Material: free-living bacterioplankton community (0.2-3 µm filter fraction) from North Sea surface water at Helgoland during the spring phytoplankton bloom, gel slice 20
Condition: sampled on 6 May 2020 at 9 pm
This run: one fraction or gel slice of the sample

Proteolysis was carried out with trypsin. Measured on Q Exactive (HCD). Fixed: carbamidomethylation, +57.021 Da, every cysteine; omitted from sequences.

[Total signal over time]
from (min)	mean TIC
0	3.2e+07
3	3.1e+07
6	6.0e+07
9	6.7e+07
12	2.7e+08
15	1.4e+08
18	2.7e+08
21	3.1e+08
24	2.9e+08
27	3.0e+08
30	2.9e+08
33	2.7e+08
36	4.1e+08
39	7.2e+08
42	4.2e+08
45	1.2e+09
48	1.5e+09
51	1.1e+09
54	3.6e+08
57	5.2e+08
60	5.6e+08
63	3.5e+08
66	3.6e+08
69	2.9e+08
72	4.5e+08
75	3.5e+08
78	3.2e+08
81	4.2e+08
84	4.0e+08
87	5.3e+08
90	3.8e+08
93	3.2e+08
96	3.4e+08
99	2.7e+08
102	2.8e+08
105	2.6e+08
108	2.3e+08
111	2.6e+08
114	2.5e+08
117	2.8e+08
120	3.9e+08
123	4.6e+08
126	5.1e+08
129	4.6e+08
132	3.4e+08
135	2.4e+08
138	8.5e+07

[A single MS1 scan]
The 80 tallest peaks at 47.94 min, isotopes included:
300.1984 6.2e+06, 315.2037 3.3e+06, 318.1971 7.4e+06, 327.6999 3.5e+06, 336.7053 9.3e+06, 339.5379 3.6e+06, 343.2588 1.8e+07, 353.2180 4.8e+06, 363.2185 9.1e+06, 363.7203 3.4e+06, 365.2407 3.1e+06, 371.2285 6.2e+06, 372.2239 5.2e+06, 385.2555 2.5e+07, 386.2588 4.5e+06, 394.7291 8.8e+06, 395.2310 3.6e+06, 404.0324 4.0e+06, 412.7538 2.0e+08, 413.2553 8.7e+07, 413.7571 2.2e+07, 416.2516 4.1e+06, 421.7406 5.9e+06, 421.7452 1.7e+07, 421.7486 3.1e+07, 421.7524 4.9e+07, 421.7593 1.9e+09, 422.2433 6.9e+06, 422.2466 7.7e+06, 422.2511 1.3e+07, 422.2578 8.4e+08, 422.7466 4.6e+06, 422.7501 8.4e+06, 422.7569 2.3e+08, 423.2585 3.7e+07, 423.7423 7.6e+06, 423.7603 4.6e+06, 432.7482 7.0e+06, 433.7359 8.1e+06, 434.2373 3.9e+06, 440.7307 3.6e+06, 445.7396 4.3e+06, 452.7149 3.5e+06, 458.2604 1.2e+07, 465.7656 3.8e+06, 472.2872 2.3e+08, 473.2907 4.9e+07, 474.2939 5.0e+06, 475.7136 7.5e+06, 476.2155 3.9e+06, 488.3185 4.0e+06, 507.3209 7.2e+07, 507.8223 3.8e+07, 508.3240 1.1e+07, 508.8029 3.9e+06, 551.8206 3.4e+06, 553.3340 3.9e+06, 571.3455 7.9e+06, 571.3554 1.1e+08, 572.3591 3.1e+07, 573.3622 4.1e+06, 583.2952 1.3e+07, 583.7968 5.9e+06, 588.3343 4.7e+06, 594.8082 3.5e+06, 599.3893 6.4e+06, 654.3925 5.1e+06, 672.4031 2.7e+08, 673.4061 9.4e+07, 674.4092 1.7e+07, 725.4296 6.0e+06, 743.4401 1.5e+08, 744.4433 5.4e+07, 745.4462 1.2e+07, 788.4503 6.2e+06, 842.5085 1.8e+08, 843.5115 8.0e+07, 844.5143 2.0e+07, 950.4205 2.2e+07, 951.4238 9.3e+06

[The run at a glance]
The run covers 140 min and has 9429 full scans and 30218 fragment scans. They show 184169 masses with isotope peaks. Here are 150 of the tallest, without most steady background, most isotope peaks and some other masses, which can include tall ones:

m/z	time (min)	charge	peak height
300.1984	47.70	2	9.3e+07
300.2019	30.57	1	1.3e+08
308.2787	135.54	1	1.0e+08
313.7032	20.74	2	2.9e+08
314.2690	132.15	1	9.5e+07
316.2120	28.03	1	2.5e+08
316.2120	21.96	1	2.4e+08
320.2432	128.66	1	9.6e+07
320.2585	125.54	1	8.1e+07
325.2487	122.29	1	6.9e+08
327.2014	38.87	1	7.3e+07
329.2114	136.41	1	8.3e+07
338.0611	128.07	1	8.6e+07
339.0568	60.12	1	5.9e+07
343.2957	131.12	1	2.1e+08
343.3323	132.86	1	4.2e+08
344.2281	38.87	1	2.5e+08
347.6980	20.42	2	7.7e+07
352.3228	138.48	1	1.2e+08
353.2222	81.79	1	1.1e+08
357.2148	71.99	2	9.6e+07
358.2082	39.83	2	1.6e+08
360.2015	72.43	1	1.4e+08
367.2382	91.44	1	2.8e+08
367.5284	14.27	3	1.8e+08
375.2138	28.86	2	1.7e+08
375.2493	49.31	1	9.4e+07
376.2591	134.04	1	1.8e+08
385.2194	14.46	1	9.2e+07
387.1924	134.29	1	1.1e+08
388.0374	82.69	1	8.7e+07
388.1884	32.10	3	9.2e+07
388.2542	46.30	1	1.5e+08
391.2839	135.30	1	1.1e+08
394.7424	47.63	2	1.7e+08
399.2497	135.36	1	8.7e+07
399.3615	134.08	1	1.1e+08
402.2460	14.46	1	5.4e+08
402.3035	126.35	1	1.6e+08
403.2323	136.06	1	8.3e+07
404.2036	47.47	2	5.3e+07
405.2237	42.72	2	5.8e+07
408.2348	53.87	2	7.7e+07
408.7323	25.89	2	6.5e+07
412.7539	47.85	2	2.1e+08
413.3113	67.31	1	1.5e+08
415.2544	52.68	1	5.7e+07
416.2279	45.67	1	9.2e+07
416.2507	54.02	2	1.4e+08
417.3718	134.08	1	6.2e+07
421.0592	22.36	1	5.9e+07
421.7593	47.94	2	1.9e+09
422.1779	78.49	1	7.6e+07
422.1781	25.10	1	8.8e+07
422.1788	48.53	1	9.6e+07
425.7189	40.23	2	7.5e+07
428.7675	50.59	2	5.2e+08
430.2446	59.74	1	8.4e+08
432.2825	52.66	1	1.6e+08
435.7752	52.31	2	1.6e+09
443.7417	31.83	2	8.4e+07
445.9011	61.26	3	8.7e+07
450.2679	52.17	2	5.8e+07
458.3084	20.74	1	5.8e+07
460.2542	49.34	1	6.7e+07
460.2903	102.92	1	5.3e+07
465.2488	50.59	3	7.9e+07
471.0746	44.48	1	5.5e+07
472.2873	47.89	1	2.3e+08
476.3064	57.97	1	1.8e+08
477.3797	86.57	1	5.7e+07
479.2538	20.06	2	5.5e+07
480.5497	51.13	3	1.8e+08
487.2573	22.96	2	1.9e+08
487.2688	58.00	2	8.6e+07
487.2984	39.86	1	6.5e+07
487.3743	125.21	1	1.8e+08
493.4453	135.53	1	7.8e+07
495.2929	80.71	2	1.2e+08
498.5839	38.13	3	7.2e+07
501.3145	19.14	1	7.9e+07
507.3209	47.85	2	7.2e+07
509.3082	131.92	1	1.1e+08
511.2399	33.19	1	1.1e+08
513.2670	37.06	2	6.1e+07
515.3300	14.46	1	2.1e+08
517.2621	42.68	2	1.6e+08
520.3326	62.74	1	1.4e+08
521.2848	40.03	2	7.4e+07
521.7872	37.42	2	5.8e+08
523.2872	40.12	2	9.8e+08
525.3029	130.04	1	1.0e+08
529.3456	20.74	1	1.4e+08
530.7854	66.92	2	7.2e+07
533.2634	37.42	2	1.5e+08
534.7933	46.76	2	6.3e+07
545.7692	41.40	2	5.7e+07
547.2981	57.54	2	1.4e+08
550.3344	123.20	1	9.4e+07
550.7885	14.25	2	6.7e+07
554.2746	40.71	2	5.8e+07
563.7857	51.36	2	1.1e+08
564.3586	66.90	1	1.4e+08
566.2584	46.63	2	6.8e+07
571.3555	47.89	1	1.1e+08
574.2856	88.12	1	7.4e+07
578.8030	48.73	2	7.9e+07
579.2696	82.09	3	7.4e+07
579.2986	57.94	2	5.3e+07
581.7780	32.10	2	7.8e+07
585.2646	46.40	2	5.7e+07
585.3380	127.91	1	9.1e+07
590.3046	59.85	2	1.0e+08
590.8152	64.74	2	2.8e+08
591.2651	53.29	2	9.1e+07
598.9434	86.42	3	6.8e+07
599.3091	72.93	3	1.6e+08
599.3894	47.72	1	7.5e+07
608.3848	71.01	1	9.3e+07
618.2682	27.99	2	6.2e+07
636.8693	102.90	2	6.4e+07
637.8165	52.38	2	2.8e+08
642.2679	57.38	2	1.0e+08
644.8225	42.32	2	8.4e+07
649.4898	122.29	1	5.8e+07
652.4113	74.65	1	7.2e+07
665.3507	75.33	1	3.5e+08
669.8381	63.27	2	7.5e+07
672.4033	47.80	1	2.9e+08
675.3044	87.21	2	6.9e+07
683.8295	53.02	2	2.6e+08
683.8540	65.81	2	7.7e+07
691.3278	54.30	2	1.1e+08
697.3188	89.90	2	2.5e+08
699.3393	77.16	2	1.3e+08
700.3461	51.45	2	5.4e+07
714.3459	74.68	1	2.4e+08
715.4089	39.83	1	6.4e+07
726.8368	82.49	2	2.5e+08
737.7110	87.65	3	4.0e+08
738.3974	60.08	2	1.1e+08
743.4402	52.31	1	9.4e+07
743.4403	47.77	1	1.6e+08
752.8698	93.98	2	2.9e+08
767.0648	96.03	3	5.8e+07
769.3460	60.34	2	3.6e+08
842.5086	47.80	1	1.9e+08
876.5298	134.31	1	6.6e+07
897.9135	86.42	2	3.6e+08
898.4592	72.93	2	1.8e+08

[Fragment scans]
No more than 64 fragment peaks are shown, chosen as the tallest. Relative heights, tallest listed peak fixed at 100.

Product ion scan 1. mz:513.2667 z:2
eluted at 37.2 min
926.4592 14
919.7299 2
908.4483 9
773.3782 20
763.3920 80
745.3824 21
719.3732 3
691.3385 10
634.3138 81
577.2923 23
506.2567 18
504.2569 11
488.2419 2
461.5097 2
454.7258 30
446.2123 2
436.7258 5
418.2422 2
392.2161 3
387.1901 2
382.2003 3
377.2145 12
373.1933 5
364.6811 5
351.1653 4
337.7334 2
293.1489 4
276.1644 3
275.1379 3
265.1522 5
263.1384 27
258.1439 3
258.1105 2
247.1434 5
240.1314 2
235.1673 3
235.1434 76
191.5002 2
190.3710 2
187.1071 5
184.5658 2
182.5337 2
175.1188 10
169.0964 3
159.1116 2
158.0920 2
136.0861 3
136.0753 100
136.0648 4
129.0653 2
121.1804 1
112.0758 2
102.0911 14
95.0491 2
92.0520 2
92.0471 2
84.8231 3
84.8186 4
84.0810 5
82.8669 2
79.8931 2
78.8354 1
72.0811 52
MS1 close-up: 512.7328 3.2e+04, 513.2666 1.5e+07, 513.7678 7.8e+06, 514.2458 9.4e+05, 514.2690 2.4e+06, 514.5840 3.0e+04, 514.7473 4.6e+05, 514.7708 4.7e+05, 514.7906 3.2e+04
Putative peptide: VYLGSETTR, secure, 99%
Ion assignments:
926.4592 14 y8
919.7299 2 n/a
908.4483 9 y8-18
773.3782 20 n/a
763.3920 80 y7
745.3824 21 y7-18
719.3732 3 n/a
691.3385 10 n/a
634.3138 81 n/a
577.2923 23 n/a
506.2567 18 y4
504.2569 11 p-18^2
488.2419 2 y4-18
461.5097 2 n/a
454.7258 30 y8-18^2
446.2123 2 n/a
436.7258 5 n/a
418.2422 2 n/a
392.2161 3 n/a
387.1901 2 int LGSE
382.2003 3 y7^2
377.2145 12 y3
373.1933 5 y7-18^2
364.6811 5 n/a
351.1653 4 n/a
337.7334 2 n/a
293.1489 4 n/a
276.1644 3 y2
275.1379 3 n/a
265.1522 5 n/a
263.1384 27 b2
258.1439 3 int LGS
258.1105 2 n/a
247.1434 5 n/a
240.1314 2 n/a
235.1673 3 n/a
235.1434 76 a2
191.5002 2 n/a
190.3710 2 n/a
187.1071 5 n/a
184.5658 2 n/a
182.5337 2 n/a
175.1188 10 y1
169.0964 3 n/a
159.1116 2 n/a
158.0920 2 y1-17
136.0861 3 n/a
136.0753 100 Y immonium
136.0648 4 n/a
129.0653 2 n/a
121.1804 1 n/a
112.0758 2 n/a
102.0911 14 n/a
95.0491 2 n/a
92.0520 2 n/a
92.0471 2 n/a
84.8231 3 n/a
84.8186 4 n/a
84.0810 5 n/a
82.8669 2 n/a
79.8931 2 n/a
78.8354 1 n/a
72.0811 52 V immonium

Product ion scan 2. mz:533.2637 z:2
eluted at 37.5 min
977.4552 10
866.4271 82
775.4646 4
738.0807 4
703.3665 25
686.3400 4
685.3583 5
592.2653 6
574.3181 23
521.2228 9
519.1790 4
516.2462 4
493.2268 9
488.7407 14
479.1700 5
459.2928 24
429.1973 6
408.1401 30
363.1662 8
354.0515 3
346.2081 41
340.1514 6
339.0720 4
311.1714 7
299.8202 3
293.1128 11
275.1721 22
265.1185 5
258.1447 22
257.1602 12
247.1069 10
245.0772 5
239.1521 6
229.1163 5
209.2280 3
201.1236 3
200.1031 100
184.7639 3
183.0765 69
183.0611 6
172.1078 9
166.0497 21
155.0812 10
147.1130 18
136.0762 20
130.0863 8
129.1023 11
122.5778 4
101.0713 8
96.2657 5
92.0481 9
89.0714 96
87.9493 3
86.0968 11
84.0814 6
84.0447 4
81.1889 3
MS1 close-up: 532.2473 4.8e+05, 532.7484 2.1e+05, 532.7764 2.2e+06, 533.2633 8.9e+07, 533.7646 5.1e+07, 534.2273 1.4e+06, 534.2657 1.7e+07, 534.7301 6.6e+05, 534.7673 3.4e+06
Putative peptide: AQYEDIAQK, secure, 99%
Ion assignments:
977.4552 10 y8-17
866.4271 82 y7
775.4646 4 n/a
738.0807 4 n/a
703.3665 25 y6
686.3400 4 y6-17
685.3583 5 y6-18
592.2653 6 n/a
574.3181 23 y5
521.2228 9 int YEDI
519.1790 4 n/a
516.2462 4 n/a
493.2268 9 n/a
488.7407 14 y8-18^2
479.1700 5 n/a
459.2928 24 y4
429.1973 6 int EDIA
408.1401 30 int YED
363.1662 8 b3
354.0515 3 n/a
346.2081 41 y3
340.1514 6 n/a
339.0720 4 n/a
311.1714 7 n/a
299.8202 3 n/a
293.1128 11 int YE
275.1721 22 y2
265.1185 5 int YE-28
258.1447 22 y2-17
257.1602 12 y2-18
247.1069 10 n/a
245.0772 5 int ED
239.1521 6 n/a
229.1163 5 int DI
209.2280 3 n/a
201.1236 3 int DI-28
200.1031 100 b2
184.7639 3 n/a
183.0765 69 b2-17
183.0611 6 n/a
172.1078 9 a2
166.0497 21 n/a
155.0812 10 n/a
147.1130 18 y1
136.0762 20 Y immonium
130.0863 8 y1-17
129.1023 11 y1-18
122.5778 4 n/a
101.0713 8 Q immonium
96.2657 5 n/a
92.0481 9 n/a
89.0714 96 n/a
87.9493 3 n/a
86.0968 11 L/I immonium
84.0814 6 K-17 immonium
84.0447 4 E-18 immonium
81.1889 3 n/a

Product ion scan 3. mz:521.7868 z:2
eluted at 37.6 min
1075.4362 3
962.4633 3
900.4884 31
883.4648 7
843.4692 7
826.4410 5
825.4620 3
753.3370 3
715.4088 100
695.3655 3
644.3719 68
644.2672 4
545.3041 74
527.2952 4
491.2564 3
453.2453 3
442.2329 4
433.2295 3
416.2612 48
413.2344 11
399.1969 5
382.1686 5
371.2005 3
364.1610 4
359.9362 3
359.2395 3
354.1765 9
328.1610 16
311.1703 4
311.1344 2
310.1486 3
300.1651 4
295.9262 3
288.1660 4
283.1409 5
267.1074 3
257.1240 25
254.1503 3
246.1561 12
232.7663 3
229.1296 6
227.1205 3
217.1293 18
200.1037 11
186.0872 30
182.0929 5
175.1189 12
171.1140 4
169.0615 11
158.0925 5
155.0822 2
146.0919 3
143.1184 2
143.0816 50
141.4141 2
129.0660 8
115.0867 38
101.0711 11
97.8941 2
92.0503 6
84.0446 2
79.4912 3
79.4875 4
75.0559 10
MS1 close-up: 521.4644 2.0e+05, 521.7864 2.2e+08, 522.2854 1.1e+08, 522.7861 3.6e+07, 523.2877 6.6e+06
Putative peptide: AAGQAVEGIAR, secure, 99%
Ion assignments:
1075.4362 3 n/a
962.4633 3 n/a
900.4884 31 y9
883.4648 7 y9-17
843.4692 7 y8
826.4410 5 y8-17
825.4620 3 y8-18
753.3370 3 n/a
715.4088 100 y7
695.3655 3 n/a
644.3719 68 y6
644.2672 4 n/a
545.3041 74 y5
527.2952 4 y5-18
491.2564 3 n/a
453.2453 3 n/a
442.2329 4 y9-17^2
433.2295 3 n/a
416.2612 48 y4
413.2344 11 y8-18^2
399.1969 5 b5
382.1686 5 b5-17
371.2005 3 a5
364.1610 4 n/a
359.9362 3 n/a
359.2395 3 y3
354.1765 9 n/a
328.1610 16 b4
311.1703 4 n/a
311.1344 2 b4-17
310.1486 3 b4-18
300.1651 4 a4
295.9262 3 n/a
288.1660 4 n/a
283.1409 5 n/a
267.1074 3 n/a
257.1240 25 int AGQ
254.1503 3 n/a
246.1561 12 y2
232.7663 3 n/a
229.1296 6 y2-17
227.1205 3 n/a
217.1293 18 n/a
200.1037 11 b3
186.0872 30 int GQ
182.0929 5 b3-18
175.1189 12 y1
171.1140 4 int AV
169.0615 11 n/a
158.0925 5 y1-17
155.0822 2 n/a
146.0919 3 n/a
143.1184 2 int AV-28
143.0816 50 b2
141.4141 2 n/a
129.0660 8 int AG
115.0867 38 a2
101.0711 11 Q immonium
97.8941 2 n/a
92.0503 6 n/a
84.0446 2 E-18 immonium
79.4912 3 n/a
79.4875 4 n/a
75.0559 10 n/a

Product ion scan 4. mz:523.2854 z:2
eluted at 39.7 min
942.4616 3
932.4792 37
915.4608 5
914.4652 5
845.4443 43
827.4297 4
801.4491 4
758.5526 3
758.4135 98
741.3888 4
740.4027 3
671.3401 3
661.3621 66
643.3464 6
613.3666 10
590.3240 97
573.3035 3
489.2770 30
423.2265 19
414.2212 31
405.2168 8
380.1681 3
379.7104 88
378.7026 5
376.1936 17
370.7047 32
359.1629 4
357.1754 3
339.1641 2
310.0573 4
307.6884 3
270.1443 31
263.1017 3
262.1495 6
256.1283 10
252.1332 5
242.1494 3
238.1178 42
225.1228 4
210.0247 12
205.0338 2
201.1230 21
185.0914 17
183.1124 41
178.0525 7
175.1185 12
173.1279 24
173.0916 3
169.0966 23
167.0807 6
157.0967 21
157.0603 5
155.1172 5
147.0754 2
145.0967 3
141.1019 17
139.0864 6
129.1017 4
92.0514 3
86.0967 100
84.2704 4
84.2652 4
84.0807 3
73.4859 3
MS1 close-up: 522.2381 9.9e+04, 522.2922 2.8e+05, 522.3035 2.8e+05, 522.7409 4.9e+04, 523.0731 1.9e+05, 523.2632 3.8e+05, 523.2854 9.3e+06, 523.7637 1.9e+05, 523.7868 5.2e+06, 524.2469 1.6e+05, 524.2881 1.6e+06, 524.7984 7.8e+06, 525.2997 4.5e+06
Putative peptide: LSSPATLNSR, secure, 99%
Ion assignments:
942.4616 3 n/a
932.4792 37 y9
915.4608 5 y9-18 13C
914.4652 5 y9-18
845.4443 43 y8
827.4297 4 y8-18
801.4491 4 n/a
758.5526 3 n/a
758.4135 98 y7
741.3888 4 y7-17
740.4027 3 y7-18
671.3401 3 n/a
661.3621 66 y6
643.3464 6 y6-18
613.3666 10 n/a
590.3240 97 y5
573.3035 3 y5-17
489.2770 30 y4
423.2265 19 y8^2
414.2212 31 y8-18^2
405.2168 8 n/a
380.1681 3 n/a
379.7104 88 y7^2
378.7026 5 n/a
376.1936 17 y3
370.7047 32 y7-18^2
359.1629 4 y3-17
357.1754 3 int SPAT
339.1641 2 n/a
310.0573 4 n/a
307.6884 3 n/a
270.1443 31 b3-18
263.1017 3 n/a
262.1495 6 y2
256.1283 10 int SPA
252.1332 5 n/a
242.1494 3 n/a
238.1178 42 int SPA-18
225.1228 4 n/a
210.0247 12 n/a
205.0338 2 n/a
201.1230 21 b2
185.0914 17 int SP
183.1124 41 b2-18
178.0525 7 n/a
175.1185 12 y1
173.1279 24 a2
173.0916 3 int AT
169.0966 23 int PA
167.0807 6 int SP-18
157.0967 21 int SP-28
157.0603 5 n/a
155.1172 5 n/a
147.0754 2 n/a
145.0967 3 int AT-28
141.1019 17 int PA-28
139.0864 6 n/a
129.1017 4 n/a
92.0514 3 n/a
86.0967 100 L/I immonium
84.2704 4 n/a
84.2652 4 n/a
84.0807 3 n/a
73.4859 3 n/a

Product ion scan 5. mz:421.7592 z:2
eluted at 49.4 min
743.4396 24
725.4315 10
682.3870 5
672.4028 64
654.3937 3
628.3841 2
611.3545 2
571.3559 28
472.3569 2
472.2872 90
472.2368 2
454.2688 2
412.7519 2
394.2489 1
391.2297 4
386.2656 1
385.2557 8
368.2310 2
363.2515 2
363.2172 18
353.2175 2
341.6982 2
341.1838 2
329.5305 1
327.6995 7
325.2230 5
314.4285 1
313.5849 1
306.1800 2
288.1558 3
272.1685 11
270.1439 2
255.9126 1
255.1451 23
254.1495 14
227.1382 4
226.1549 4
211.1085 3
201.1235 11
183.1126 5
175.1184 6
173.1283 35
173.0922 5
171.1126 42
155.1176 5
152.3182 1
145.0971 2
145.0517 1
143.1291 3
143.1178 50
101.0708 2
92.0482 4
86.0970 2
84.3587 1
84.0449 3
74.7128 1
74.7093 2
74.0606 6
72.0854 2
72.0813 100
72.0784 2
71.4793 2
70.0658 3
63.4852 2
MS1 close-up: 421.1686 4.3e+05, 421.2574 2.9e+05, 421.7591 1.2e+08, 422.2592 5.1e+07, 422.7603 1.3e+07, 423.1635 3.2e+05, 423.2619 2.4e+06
Putative peptide: VATVSLPR, secure, 99%
Ion assignments:
743.4396 24 y7
725.4315 10 y7-18
682.3870 5 n/a
672.4028 64 y6
654.3937 3 y6-18
628.3841 2 n/a
611.3545 2 n/a
571.3559 28 n/a
472.3569 2 n/a
472.2872 90 y4
472.2368 2 n/a
454.2688 2 n/a
412.7519 2 p-18^2
394.2489 1 n/a
391.2297 4 n/a
386.2656 1 n/a
385.2557 8 y3
368.2310 2 y3-17
363.2515 2 n/a
363.2172 18 y7-18^2
353.2175 2 b4-18
341.6982 2 n/a
341.1838 2 n/a
329.5305 1 n/a
327.6995 7 y6-18^2
325.2230 5 n/a
314.4285 1 n/a
313.5849 1 n/a
306.1800 2 n/a
288.1558 3 int TVS
272.1685 11 y2
270.1439 2 int TVS-18
255.9126 1 n/a
255.1451 23 y2-17
254.1495 14 b3-18
227.1382 4 n/a
226.1549 4 n/a
211.1085 3 n/a
201.1235 11 int TV
183.1126 5 int TV-18
175.1184 6 y1
173.1283 35 int TV-28
173.0922 5 int AT
171.1126 42 b2
155.1176 5 n/a
152.3182 1 n/a
145.0971 2 int AT-28
145.0517 1 n/a
143.1291 3 n/a
143.1178 50 a2
101.0708 2 n/a
92.0482 4 n/a
86.0970 2 L/I immonium
84.3587 1 n/a
84.0449 3 n/a
74.7128 1 n/a
74.7093 2 n/a
74.0606 6 T immonium
72.0854 2 n/a
72.0813 100 V immonium
72.0784 2 n/a
71.4793 2 n/a
70.0658 3 P immonium
63.4852 2 n/a

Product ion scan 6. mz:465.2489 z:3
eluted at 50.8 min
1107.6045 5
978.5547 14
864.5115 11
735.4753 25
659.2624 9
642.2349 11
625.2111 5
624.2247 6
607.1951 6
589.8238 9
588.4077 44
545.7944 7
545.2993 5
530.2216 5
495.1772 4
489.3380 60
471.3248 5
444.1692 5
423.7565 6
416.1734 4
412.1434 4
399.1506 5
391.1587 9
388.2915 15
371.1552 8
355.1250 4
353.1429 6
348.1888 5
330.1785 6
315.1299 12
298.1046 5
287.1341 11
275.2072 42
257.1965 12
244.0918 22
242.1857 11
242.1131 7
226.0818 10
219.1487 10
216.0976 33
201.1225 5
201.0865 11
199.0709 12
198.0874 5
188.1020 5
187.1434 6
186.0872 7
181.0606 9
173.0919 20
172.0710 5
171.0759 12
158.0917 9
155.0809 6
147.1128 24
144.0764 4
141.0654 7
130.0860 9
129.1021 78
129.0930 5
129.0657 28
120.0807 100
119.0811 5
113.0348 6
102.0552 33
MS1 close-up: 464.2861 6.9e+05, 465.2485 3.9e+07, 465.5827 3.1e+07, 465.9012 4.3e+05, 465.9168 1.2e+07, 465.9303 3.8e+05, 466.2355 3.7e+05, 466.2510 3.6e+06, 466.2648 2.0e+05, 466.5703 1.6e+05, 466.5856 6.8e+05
Putative peptide: TNAENEFVTIKK, secure, 99%
Ion assignments:
1107.6045 5 y9
978.5547 14 y8
864.5115 11 y7
735.4753 25 y6
659.2624 9 b6
642.2349 11 b6-17
625.2111 5 n/a
624.2247 6 n/a
607.1951 6 n/a
589.8238 9 y10^2
588.4077 44 y5
545.7944 7 y9-17^2
545.2993 5 y9-18^2
530.2216 5 b5
495.1772 4 n/a
489.3380 60 y4
471.3248 5 y4-18
444.1692 5 int AENE
423.7565 6 y7-18^2
416.1734 4 b4
412.1434 4 n/a
399.1506 5 b4-17
391.1587 9 int NEF
388.2915 15 y3
371.1552 8 n/a
355.1250 4 n/a
353.1429 6 n/a
348.1888 5 int FVT
330.1785 6 int FVT-18
315.1299 12 int NAE
298.1046 5 n/a
287.1341 11 b3
275.2072 42 y2
257.1965 12 y2-18
244.0918 22 int EN
242.1857 11 int IK
242.1131 7 n/a
226.0818 10 int EN-18
219.1487 10 n/a
216.0976 33 b2
201.1225 5 int VT
201.0865 11 int AE
199.0709 12 b2-17
198.0874 5 b2-18
188.1020 5 a2
187.1434 6 n/a
186.0872 7 int NA
181.0606 9 n/a
173.0919 20 int AE-28
172.0710 5 n/a
171.0759 12 n/a
158.0917 9 int NA-28
155.0809 6 n/a
147.1128 24 y1
144.0764 4 n/a
141.0654 7 n/a
130.0860 9 y1-17
129.1021 78 y1-18
129.0930 5 n/a
129.0657 28 n/a
120.0807 100 F immonium
119.0811 5 n/a
113.0348 6 n/a
102.0552 33 E immonium

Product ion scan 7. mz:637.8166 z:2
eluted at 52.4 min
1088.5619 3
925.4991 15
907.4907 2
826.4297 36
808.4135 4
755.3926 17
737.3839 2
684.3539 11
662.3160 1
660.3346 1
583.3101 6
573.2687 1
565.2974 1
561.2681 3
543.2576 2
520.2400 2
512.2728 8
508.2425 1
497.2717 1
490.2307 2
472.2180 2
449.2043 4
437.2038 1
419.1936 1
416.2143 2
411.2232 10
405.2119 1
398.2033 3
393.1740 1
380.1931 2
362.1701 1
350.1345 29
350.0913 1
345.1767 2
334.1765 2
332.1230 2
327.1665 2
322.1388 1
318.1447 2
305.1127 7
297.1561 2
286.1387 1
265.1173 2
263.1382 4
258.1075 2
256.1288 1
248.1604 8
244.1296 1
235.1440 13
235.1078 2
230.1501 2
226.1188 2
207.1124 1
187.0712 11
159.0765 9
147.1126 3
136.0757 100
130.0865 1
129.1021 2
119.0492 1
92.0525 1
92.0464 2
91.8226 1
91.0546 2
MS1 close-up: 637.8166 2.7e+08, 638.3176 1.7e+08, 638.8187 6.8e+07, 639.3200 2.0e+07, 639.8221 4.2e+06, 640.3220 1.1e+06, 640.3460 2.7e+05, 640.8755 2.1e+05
Putative peptide: DAYVAATATYTK, secure, 99%
Ion assignments:
1088.5619 3 y10
925.4991 15 y9
907.4907 2 y9-18
826.4297 36 y8
808.4135 4 y8-18
755.3926 17 y7
737.3839 2 y7-18
684.3539 11 y6
662.3160 1 n/a
660.3346 1 n/a
583.3101 6 y5
573.2687 1 b6-18
565.2974 1 y5-18
561.2681 3 n/a
543.2576 2 n/a
520.2400 2 b5
512.2728 8 y4
508.2425 1 n/a
497.2717 1 n/a
490.2307 2 n/a
472.2180 2 n/a
449.2043 4 b4
437.2038 1 int TATY
419.1936 1 n/a
416.2143 2 n/a
411.2232 10 y3
405.2119 1 int AYVA
398.2033 3 n/a
393.1740 1 n/a
380.1931 2 n/a
362.1701 1 n/a
350.1345 29 b3
350.0913 1 n/a
345.1767 2 int ATAT
334.1765 2 int AYV
332.1230 2 b3-18
327.1665 2 n/a
322.1388 1 a3
318.1447 2 n/a
305.1127 7 n/a
297.1561 2 n/a
286.1387 1 n/a
265.1173 2 int TY
263.1382 4 int YV
258.1075 2 n/a
256.1288 1 n/a
248.1604 8 y2
244.1296 1 int AAT
235.1440 13 int YV-28
235.1078 2 int AY
230.1501 2 y2-18
226.1188 2 int AAT-18
207.1124 1 int AY-28
187.0712 11 b2
159.0765 9 a2
147.1126 3 y1
136.0757 100 Y immonium
130.0865 1 y1-17
129.1021 2 y1-18
119.0492 1 n/a
92.0525 1 n/a
92.0464 2 n/a
91.8226 1 n/a
91.0546 2 n/a

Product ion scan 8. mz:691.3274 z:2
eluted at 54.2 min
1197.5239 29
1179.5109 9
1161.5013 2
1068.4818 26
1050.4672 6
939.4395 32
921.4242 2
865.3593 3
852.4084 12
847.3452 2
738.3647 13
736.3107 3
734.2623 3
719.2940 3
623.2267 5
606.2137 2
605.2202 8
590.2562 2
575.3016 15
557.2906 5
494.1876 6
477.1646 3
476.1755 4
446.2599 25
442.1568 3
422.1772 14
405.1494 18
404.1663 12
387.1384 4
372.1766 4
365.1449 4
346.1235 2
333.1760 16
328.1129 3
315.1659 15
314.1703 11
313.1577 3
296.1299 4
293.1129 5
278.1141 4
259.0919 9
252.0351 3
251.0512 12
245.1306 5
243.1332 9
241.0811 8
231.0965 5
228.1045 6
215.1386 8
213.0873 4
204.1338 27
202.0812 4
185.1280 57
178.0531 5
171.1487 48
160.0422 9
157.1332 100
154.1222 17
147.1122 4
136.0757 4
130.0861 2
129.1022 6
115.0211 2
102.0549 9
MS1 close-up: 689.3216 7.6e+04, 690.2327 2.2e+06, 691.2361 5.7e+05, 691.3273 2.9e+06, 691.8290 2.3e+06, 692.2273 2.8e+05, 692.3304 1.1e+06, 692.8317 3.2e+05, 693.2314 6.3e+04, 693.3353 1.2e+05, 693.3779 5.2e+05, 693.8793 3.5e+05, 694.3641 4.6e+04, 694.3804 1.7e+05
Putative peptide: ALEESNYELEGK, secure, 99%
Ion assignments:
1197.5239 29 y10
1179.5109 9 y10-18
1161.5013 2 b10-17
1068.4818 26 y9
1050.4672 6 y9-18
939.4395 32 y8
921.4242 2 y8-18
865.3593 3 n/a
852.4084 12 y7
847.3452 2 n/a
738.3647 13 y6
736.3107 3 n/a
734.2623 3 n/a
719.2940 3 n/a
623.2267 5 n/a
606.2137 2 n/a
605.2202 8 n/a
590.2562 2 y10-18^2
575.3016 15 y5
557.2906 5 y5-18
494.1876 6 int ESNY
477.1646 3 n/a
476.1755 4 n/a
446.2599 25 y4
442.1568 3 n/a
422.1772 14 n/a
405.1494 18 n/a
404.1663 12 n/a
387.1384 4 n/a
372.1766 4 int LEE
365.1449 4 int SNY
346.1235 2 int EES
333.1760 16 y3
328.1129 3 int EES-18
315.1659 15 y3-18
314.1703 11 b3
313.1577 3 n/a
296.1299 4 n/a
293.1129 5 int YE
278.1141 4 int NY
259.0919 9 int EE
252.0351 3 n/a
251.0512 12 n/a
245.1306 5 n/a
243.1332 9 int LE
241.0811 8 int EE-18
231.0965 5 int EE-28
228.1045 6 n/a
215.1386 8 int LE-28
213.0873 4 n/a
204.1338 27 y2
202.0812 4 int SN
185.1280 57 b2
178.0531 5 n/a
171.1487 48 n/a
160.0422 9 n/a
157.1332 100 a2
154.1222 17 n/a
147.1122 4 y1
136.0757 4 Y immonium
130.0861 2 y1-17
129.1022 6 y1-18
115.0211 2 n/a
102.0549 9 E immonium

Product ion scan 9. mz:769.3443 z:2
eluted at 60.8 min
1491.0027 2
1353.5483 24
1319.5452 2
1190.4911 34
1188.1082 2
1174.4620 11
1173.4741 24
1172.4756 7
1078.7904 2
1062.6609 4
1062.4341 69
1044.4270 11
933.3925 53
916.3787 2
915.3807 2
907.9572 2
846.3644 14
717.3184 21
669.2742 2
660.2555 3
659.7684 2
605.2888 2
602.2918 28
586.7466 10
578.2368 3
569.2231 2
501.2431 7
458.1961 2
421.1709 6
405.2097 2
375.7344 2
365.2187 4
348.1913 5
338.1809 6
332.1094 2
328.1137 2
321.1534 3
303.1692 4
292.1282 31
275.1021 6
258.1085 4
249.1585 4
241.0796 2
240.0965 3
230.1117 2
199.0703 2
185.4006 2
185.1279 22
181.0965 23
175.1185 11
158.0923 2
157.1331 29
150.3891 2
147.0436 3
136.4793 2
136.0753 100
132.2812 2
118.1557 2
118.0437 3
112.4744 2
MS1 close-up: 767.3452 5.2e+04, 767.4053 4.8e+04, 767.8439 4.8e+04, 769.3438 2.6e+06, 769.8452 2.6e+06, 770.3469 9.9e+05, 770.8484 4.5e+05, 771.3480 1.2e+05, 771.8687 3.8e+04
Putative peptide: ALYQESEDTYYR, secure, 99%
Ion assignments:
1491.0027 2 n/a
1353.5483 24 y10
1319.5452 2 n/a
1190.4911 34 y9
1188.1082 2 n/a
1174.4620 11 n/a
1173.4741 24 y9-17
1172.4756 7 y9-18
1078.7904 2 n/a
1062.6609 4 n/a
1062.4341 69 y8
1044.4270 11 y8-18
933.3925 53 y7
916.3787 2 y7-18 13C
915.3807 2 y7-18
907.9572 2 n/a
846.3644 14 y6
717.3184 21 y5
669.2742 2 n/a
660.2555 3 n/a
659.7684 2 n/a
605.2888 2 b5
602.2918 28 y4
586.7466 10 y9-18^2
578.2368 3 n/a
569.2231 2 n/a
501.2431 7 y3
458.1961 2 y7-18^2
421.1709 6 int YQE
405.2097 2 int LYQ
375.7344 2 n/a
365.2187 4 n/a
348.1913 5 b3
338.1809 6 y2
332.1094 2 int SED
328.1137 2 n/a
321.1534 3 y2-17
303.1692 4 n/a
292.1282 31 int YQ
275.1021 6 n/a
258.1085 4 int QE
249.1585 4 n/a
241.0796 2 n/a
240.0965 3 int QE-18
230.1117 2 int QE-28
199.0703 2 n/a
185.4006 2 n/a
185.1279 22 b2
181.0965 23 n/a
175.1185 11 y1
158.0923 2 y1-17
157.1331 29 a2
150.3891 2 n/a
147.0436 3 n/a
136.4793 2 n/a
136.0753 100 Y immonium
132.2812 2 n/a
118.1557 2 n/a
118.0437 3 n/a
112.4744 2 n/a

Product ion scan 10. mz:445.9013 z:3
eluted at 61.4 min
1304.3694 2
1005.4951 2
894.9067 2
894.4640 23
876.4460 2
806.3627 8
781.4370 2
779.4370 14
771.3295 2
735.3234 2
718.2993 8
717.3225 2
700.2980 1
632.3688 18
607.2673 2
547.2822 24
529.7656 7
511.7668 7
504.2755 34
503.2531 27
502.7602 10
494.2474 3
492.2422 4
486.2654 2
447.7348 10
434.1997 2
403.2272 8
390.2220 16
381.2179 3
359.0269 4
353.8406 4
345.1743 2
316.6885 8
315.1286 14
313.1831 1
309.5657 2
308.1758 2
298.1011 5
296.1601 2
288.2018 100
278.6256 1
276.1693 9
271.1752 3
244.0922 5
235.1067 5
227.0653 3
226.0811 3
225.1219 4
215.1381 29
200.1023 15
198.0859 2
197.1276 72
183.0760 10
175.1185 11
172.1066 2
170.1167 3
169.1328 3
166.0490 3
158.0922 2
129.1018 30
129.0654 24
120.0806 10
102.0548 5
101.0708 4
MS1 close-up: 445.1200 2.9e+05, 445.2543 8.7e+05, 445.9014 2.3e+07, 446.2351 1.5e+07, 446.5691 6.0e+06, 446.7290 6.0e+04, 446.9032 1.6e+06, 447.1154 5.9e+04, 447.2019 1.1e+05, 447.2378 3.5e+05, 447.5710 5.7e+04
Putative peptide: EIAQDFKTDLR, secure, 99%
Ion assignments:
1304.3694 2 n/a
1005.4951 2 y8-17
894.9067 2 n/a
894.4640 23 y7
876.4460 2 y7-18
806.3627 8 n/a
781.4370 2 n/a
779.4370 14 y6
771.3295 2 n/a
735.3234 2 n/a
718.2993 8 n/a
717.3225 2 n/a
700.2980 1 n/a
632.3688 18 y5
607.2673 2 n/a
547.2822 24 y9^2
529.7656 7 n/a
511.7668 7 y8^2
504.2755 34 y4
503.2531 27 y8-17^2
502.7602 10 y8-18^2
494.2474 3 n/a
492.2422 4 int DFKT
486.2654 2 y4-18
447.7348 10 y7^2
434.1997 2 n/a
403.2272 8 y3
390.2220 16 y6^2
381.2179 3 y6-18^2
359.0269 4 n/a
353.8406 4 n/a
345.1743 2 int KTD
316.6885 8 y5^2
315.1286 14 int AQD
313.1831 1 int IAQ
309.5657 2 n/a
308.1758 2 y5-17^2
298.1011 5 n/a
296.1601 2 b3-18
288.2018 100 y2
278.6256 1 n/a
276.1693 9 int FK
271.1752 3 y2-17
244.0922 5 int QD
235.1067 5 n/a
227.0653 3 n/a
226.0811 3 n/a
225.1219 4 b2-18
215.1381 29 a2
200.1023 15 int AQ
198.0859 2 n/a
197.1276 72 n/a
183.0760 10 n/a
175.1185 11 y1
172.1066 2 int AQ-28
170.1167 3 n/a
169.1328 3 n/a
166.0490 3 n/a
158.0922 2 y1-17
129.1018 30 n/a
129.0654 24 n/a
120.0806 10 F immonium
102.0548 5 a1
101.0708 4 Q immonium

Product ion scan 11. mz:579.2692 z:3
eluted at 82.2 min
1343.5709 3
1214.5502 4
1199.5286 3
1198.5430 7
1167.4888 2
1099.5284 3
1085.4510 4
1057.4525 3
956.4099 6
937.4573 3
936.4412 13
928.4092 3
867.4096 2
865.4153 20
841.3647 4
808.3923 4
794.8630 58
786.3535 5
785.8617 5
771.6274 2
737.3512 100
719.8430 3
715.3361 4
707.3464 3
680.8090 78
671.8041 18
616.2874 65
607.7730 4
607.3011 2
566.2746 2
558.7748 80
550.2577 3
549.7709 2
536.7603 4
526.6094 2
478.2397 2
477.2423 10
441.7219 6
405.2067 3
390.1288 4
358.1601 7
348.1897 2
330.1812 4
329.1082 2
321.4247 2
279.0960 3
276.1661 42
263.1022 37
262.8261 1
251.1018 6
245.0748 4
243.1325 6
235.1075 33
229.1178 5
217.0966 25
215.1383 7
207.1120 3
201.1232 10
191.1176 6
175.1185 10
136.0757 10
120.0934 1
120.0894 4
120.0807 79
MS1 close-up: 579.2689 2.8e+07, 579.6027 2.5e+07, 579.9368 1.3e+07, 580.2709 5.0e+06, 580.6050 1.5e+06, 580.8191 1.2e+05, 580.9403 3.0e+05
Putative peptide: FDLEDYAGTYRETR, secure, 99%
Ion assignments:
1343.5709 3 n/a
1214.5502 4 y10-17
1199.5286 3 n/a
1198.5430 7 n/a
1167.4888 2 n/a
1099.5284 3 n/a
1085.4510 4 n/a
1057.4525 3 n/a
956.4099 6 n/a
937.4573 3 n/a
936.4412 13 n/a
928.4092 3 n/a
867.4096 2 n/a
865.4153 20 y7-17
841.3647 4 n/a
808.3923 4 y6-17
794.8630 58 y13^2
786.3535 5 y13-17^2
785.8617 5 y13-18^2
771.6274 2 n/a
737.3512 100 y12^2
719.8430 3 n/a
715.3361 4 n/a
707.3464 3 y5-17
680.8090 78 y11^2
671.8041 18 y11-18^2
616.2874 65 y10^2
607.7730 4 y10-17^2
607.3011 2 n/a
566.2746 2 n/a
558.7748 80 y9^2
550.2577 3 y9-17^2
549.7709 2 y9-18^2
536.7603 4 n/a
526.6094 2 n/a
478.2397 2 int GTYR
477.2423 10 y8^2
441.7219 6 y7^2
405.2067 3 y3
390.1288 4 n/a
358.1601 7 int DLE
348.1897 2 a3
330.1812 4 n/a
329.1082 2 n/a
321.4247 2 n/a
279.0960 3 int DY
276.1661 42 y2
263.1022 37 b2
262.8261 1 n/a
251.1018 6 int DY-28
245.0748 4 int ED
243.1325 6 int LE
235.1075 33 a2
229.1178 5 int DL
217.0966 25 n/a
215.1383 7 int LE-28
207.1120 3 n/a
201.1232 10 int DL-28
191.1176 6 n/a
175.1185 10 y1
136.0757 10 Y immonium
120.0934 1 n/a
120.0894 4 n/a
120.0807 79 F immonium

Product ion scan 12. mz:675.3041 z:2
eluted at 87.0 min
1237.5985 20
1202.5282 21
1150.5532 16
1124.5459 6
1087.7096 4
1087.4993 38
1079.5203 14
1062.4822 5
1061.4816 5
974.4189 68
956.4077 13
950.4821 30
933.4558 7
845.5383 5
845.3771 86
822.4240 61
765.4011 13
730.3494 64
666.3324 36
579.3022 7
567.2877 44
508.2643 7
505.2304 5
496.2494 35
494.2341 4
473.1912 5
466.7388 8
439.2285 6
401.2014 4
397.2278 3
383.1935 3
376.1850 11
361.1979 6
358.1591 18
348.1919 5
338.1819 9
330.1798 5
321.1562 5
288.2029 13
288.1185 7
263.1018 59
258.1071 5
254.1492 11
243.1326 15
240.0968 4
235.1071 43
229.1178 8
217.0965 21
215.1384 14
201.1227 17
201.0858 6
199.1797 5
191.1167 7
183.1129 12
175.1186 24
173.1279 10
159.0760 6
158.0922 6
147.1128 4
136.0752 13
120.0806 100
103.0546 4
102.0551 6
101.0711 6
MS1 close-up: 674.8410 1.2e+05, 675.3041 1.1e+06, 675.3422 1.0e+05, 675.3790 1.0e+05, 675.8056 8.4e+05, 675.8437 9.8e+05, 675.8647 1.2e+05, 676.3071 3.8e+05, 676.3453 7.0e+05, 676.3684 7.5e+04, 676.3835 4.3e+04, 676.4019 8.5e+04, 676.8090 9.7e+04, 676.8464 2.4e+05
Putative peptide: FDLEDYAGTYR, secure, 99%
Ion assignments:
1237.5985 20 n/a
1202.5282 21 y10
1150.5532 16 n/a
1124.5459 6 n/a
1087.7096 4 n/a
1087.4993 38 y9
1079.5203 14 n/a
1062.4822 5 n/a
1061.4816 5 n/a
974.4189 68 y8
956.4077 13 y8-18
950.4821 30 n/a
933.4558 7 n/a
845.5383 5 n/a
845.3771 86 y7
822.4240 61 n/a
765.4011 13 n/a
730.3494 64 y6
666.3324 36 n/a
579.3022 7 n/a
567.2877 44 y5
508.2643 7 n/a
505.2304 5 b4
496.2494 35 y4
494.2341 4 n/a
473.1912 5 n/a
466.7388 8 n/a
439.2285 6 y3
401.2014 4 n/a
397.2278 3 n/a
383.1935 3 n/a
376.1850 11 b3
361.1979 6 n/a
358.1591 18 int DLE
348.1919 5 a3
338.1819 9 y2
330.1798 5 n/a
321.1562 5 y2-17
288.2029 13 n/a
288.1185 7 n/a
263.1018 59 b2
258.1071 5 n/a
254.1492 11 n/a
243.1326 15 int LE
240.0968 4 n/a
235.1071 43 a2
229.1178 8 int DL
217.0965 21 n/a
215.1384 14 int LE-28
201.1227 17 int DL-28
201.0858 6 n/a
199.1797 5 n/a
191.1167 7 n/a
183.1129 12 n/a
175.1186 24 y1
173.1279 10 n/a
159.0760 6 int GT
158.0922 6 y1-17
147.1128 4 n/a
136.0752 13 Y immonium
120.0806 100 F immonium
103.0546 4 n/a
102.0551 6 E immonium
101.0711 6 n/a

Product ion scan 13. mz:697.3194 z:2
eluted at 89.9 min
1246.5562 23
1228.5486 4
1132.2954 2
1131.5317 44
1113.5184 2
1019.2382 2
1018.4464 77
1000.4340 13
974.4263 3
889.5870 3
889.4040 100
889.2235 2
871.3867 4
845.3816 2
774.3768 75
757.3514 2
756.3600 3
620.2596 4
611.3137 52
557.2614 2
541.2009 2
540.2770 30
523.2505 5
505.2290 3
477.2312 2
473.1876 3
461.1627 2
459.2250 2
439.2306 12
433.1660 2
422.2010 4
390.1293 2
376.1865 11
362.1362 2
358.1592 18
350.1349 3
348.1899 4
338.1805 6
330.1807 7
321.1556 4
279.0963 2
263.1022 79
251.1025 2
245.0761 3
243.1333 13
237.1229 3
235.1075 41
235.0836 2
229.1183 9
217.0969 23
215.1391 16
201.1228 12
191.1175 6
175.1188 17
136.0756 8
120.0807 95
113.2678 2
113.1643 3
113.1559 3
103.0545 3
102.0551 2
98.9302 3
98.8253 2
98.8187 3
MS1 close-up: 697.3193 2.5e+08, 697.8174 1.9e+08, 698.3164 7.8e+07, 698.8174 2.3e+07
Putative peptide: FDLEDYATTYR, secure, 99%
Ion assignments:
1246.5562 23 y10
1228.5486 4 y10-18
1132.2954 2 n/a
1131.5317 44 y9
1113.5184 2 y9-18
1019.2382 2 n/a
1018.4464 77 y8
1000.4340 13 y8-18
974.4263 3 n/a
889.5870 3 n/a
889.4040 100 y7
889.2235 2 n/a
871.3867 4 y7-18
845.3816 2 n/a
774.3768 75 y6
757.3514 2 y6-17
756.3600 3 y6-18
620.2596 4 b5
611.3137 52 y5
557.2614 2 y9-18^2
541.2009 2 n/a
540.2770 30 y4
523.2505 5 y4-17
505.2290 3 b4
477.2312 2 a4
473.1876 3 int DLED
461.1627 2 n/a
459.2250 2 n/a
439.2306 12 y3
433.1660 2 n/a
422.2010 4 y3-17
390.1293 2 n/a
376.1865 11 b3
362.1362 2 n/a
358.1592 18 int DLE
350.1349 3 int DYA
348.1899 4 a3
338.1805 6 y2
330.1807 7 n/a
321.1556 4 y2-17
279.0963 2 int DY
263.1022 79 b2
251.1025 2 int DY-28
245.0761 3 int ED
243.1333 13 int LE
237.1229 3 n/a
235.1075 41 a2
235.0836 2 n/a
229.1183 9 int DL
217.0969 23 n/a
215.1391 16 int LE-28
201.1228 12 int DL-28
191.1175 6 n/a
175.1188 17 y1
136.0756 8 Y immonium
120.0807 95 F immonium
113.2678 2 n/a
113.1643 3 n/a
113.1559 3 n/a
103.0545 3 n/a
102.0551 2 E immonium
98.9302 3 n/a
98.8253 2 n/a
98.8187 3 n/a

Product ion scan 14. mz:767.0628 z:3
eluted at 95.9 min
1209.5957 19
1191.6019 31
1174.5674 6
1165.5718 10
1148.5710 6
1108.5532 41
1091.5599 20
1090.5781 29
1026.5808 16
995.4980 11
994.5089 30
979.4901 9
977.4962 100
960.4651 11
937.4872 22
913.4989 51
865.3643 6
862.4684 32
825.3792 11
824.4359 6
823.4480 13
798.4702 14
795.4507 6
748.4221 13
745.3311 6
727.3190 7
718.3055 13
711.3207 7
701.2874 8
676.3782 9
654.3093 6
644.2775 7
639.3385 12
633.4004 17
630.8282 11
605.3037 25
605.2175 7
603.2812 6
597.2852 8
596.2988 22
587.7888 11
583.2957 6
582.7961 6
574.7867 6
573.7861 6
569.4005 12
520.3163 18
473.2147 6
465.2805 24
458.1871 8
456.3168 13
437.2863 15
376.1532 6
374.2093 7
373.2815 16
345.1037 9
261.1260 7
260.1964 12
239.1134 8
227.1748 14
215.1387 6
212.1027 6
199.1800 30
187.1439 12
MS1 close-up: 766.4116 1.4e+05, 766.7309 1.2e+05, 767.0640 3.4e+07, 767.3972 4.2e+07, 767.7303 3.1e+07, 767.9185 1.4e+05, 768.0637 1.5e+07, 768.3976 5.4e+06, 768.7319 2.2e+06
Putative peptide: IITHPNFNGNTLDNDIM[Oxidation]LIK, secure, 99%
Ion assignments:
1209.5957 19 b11
1191.6019 31 n/a
1174.5674 6 n/a
1165.5718 10 n/a
1148.5710 6 n/a
1108.5532 41 b10
1091.5599 20 n/a
1090.5781 29 y9
1026.5808 16 y9-64
995.4980 11 n/a
994.5089 30 b9
979.4901 9 n/a
977.4962 100 y8
960.4651 11 y8-17
937.4872 22 b8
913.4989 51 y8-64
865.3643 6 n/a
862.4684 32 y7
825.3792 11 b15-17^2
824.4359 6 n/a
823.4480 13 b7
798.4702 14 y7-64
795.4507 6 a7
748.4221 13 y6
745.3311 6 n/a
727.3190 7 n/a
718.3055 13 n/a
711.3207 7 n/a
701.2874 8 n/a
676.3782 9 b6
654.3093 6 n/a
644.2775 7 int PNFNGN
639.3385 12 n/a
633.4004 17 y5
630.8282 11 n/a
605.3037 25 b11^2
605.2175 7 n/a
603.2812 6 n/a
597.2852 8 n/a
596.2988 22 b11-18^2
587.7888 11 n/a
583.2957 6 n/a
582.7961 6 n/a
574.7867 6 n/a
573.7861 6 n/a
569.4005 12 y5-64
520.3163 18 y4
473.2147 6 int PNFN
465.2805 24 b4
458.1871 8 int LDND
456.3168 13 y4-64
437.2863 15 a4
376.1532 6 int DIM[Oxidation]
374.2093 7 int IM[Oxidation]L
373.2815 16 y3
345.1037 9 int DND
261.1260 7 int IM[Oxidation]
260.1964 12 y2
239.1134 8 int TH
227.1748 14 b2
215.1387 6 int IT
212.1027 6 int PN
199.1800 30 a2
187.1439 12 y3^2

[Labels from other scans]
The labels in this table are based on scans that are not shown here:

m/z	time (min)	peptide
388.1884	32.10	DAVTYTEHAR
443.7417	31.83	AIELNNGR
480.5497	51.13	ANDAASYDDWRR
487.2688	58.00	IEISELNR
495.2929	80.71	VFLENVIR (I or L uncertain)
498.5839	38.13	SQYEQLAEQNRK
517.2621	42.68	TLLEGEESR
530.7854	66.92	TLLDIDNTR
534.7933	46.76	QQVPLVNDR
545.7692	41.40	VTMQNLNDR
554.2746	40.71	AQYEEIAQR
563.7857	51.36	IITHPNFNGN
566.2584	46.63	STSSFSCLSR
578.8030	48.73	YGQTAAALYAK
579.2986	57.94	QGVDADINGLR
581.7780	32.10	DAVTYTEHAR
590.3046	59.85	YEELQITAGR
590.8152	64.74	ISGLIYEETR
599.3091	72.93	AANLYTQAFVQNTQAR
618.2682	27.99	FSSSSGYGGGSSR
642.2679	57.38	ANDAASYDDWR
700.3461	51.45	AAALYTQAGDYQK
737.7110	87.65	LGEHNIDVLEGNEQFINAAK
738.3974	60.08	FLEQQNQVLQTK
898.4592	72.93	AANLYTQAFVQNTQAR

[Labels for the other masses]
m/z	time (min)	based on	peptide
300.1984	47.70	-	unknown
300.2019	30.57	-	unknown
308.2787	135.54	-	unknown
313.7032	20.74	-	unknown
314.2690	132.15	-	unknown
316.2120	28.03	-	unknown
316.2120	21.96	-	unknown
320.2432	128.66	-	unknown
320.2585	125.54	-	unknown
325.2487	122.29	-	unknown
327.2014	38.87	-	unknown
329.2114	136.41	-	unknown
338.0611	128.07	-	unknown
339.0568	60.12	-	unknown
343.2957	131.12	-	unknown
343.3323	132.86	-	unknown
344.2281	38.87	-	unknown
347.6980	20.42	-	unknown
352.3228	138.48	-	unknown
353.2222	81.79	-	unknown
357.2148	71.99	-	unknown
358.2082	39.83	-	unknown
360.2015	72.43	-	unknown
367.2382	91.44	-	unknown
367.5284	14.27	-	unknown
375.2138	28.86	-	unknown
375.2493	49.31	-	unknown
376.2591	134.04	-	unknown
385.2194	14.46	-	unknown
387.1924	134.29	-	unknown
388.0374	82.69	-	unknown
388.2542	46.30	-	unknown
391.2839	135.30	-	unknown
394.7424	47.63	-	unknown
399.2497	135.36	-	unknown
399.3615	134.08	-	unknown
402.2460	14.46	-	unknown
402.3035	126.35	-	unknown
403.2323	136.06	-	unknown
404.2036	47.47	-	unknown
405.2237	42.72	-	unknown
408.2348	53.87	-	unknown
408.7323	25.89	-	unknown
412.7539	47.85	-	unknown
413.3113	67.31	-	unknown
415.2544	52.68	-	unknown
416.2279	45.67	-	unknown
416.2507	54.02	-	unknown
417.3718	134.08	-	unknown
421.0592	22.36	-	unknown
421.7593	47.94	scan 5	VATVSLPR
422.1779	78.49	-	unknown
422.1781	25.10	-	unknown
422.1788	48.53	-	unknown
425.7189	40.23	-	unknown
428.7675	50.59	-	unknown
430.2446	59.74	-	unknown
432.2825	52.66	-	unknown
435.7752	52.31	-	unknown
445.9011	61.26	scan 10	EIAQDFKTDLR
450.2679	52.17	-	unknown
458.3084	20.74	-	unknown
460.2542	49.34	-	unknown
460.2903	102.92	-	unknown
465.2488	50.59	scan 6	TNAENEFVTIKK
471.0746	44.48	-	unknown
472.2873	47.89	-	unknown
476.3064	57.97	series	probably a PEG-type polymer or detergent, one of a series 44.026 Da apart in neutral mass
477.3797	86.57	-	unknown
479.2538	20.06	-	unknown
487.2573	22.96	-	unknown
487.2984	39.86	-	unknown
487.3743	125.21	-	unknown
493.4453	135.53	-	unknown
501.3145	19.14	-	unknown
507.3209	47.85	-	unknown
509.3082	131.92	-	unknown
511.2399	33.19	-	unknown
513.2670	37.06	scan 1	VYLGSETTR
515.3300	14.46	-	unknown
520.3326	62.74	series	probably a PEG-type polymer or detergent, one of a series 44.026 Da apart in neutral mass
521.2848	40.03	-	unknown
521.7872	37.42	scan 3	AAGQAVEGIAR
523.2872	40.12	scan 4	LSSPATLNSR
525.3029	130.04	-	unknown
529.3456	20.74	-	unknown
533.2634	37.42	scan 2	AQYEDIAQK
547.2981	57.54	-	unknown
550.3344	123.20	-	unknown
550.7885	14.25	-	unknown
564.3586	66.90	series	probably a PEG-type polymer or detergent, one of a series 44.026 Da apart in neutral mass
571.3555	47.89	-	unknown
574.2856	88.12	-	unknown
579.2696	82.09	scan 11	FDLEDYAGTYRETR
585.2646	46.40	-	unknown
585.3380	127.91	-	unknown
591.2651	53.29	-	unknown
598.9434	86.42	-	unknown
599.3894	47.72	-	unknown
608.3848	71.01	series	probably a PEG-type polymer or detergent, one of a series 44.026 Da apart in neutral mass
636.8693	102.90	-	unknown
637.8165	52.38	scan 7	DAYVAATATYTK
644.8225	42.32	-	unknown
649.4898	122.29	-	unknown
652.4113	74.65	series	probably a PEG-type polymer or detergent, one of a series 44.026 Da apart in neutral mass
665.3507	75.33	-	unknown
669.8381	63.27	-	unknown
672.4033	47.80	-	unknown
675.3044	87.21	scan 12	FDLEDYAGTYR
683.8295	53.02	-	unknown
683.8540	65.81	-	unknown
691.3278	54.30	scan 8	ALEESNYELEGK
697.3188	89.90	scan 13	FDLEDYATTYR
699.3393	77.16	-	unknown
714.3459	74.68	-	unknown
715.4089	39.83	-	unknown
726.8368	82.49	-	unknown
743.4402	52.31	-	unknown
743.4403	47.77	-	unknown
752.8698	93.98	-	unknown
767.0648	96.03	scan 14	IITHPNFNGNTLDNDIM[Oxidation]LIK
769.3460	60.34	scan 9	ALYQESEDTYYR
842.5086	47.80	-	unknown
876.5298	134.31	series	probably a PEG-type polymer or detergent, one of a series 44.026 Da apart in neutral mass
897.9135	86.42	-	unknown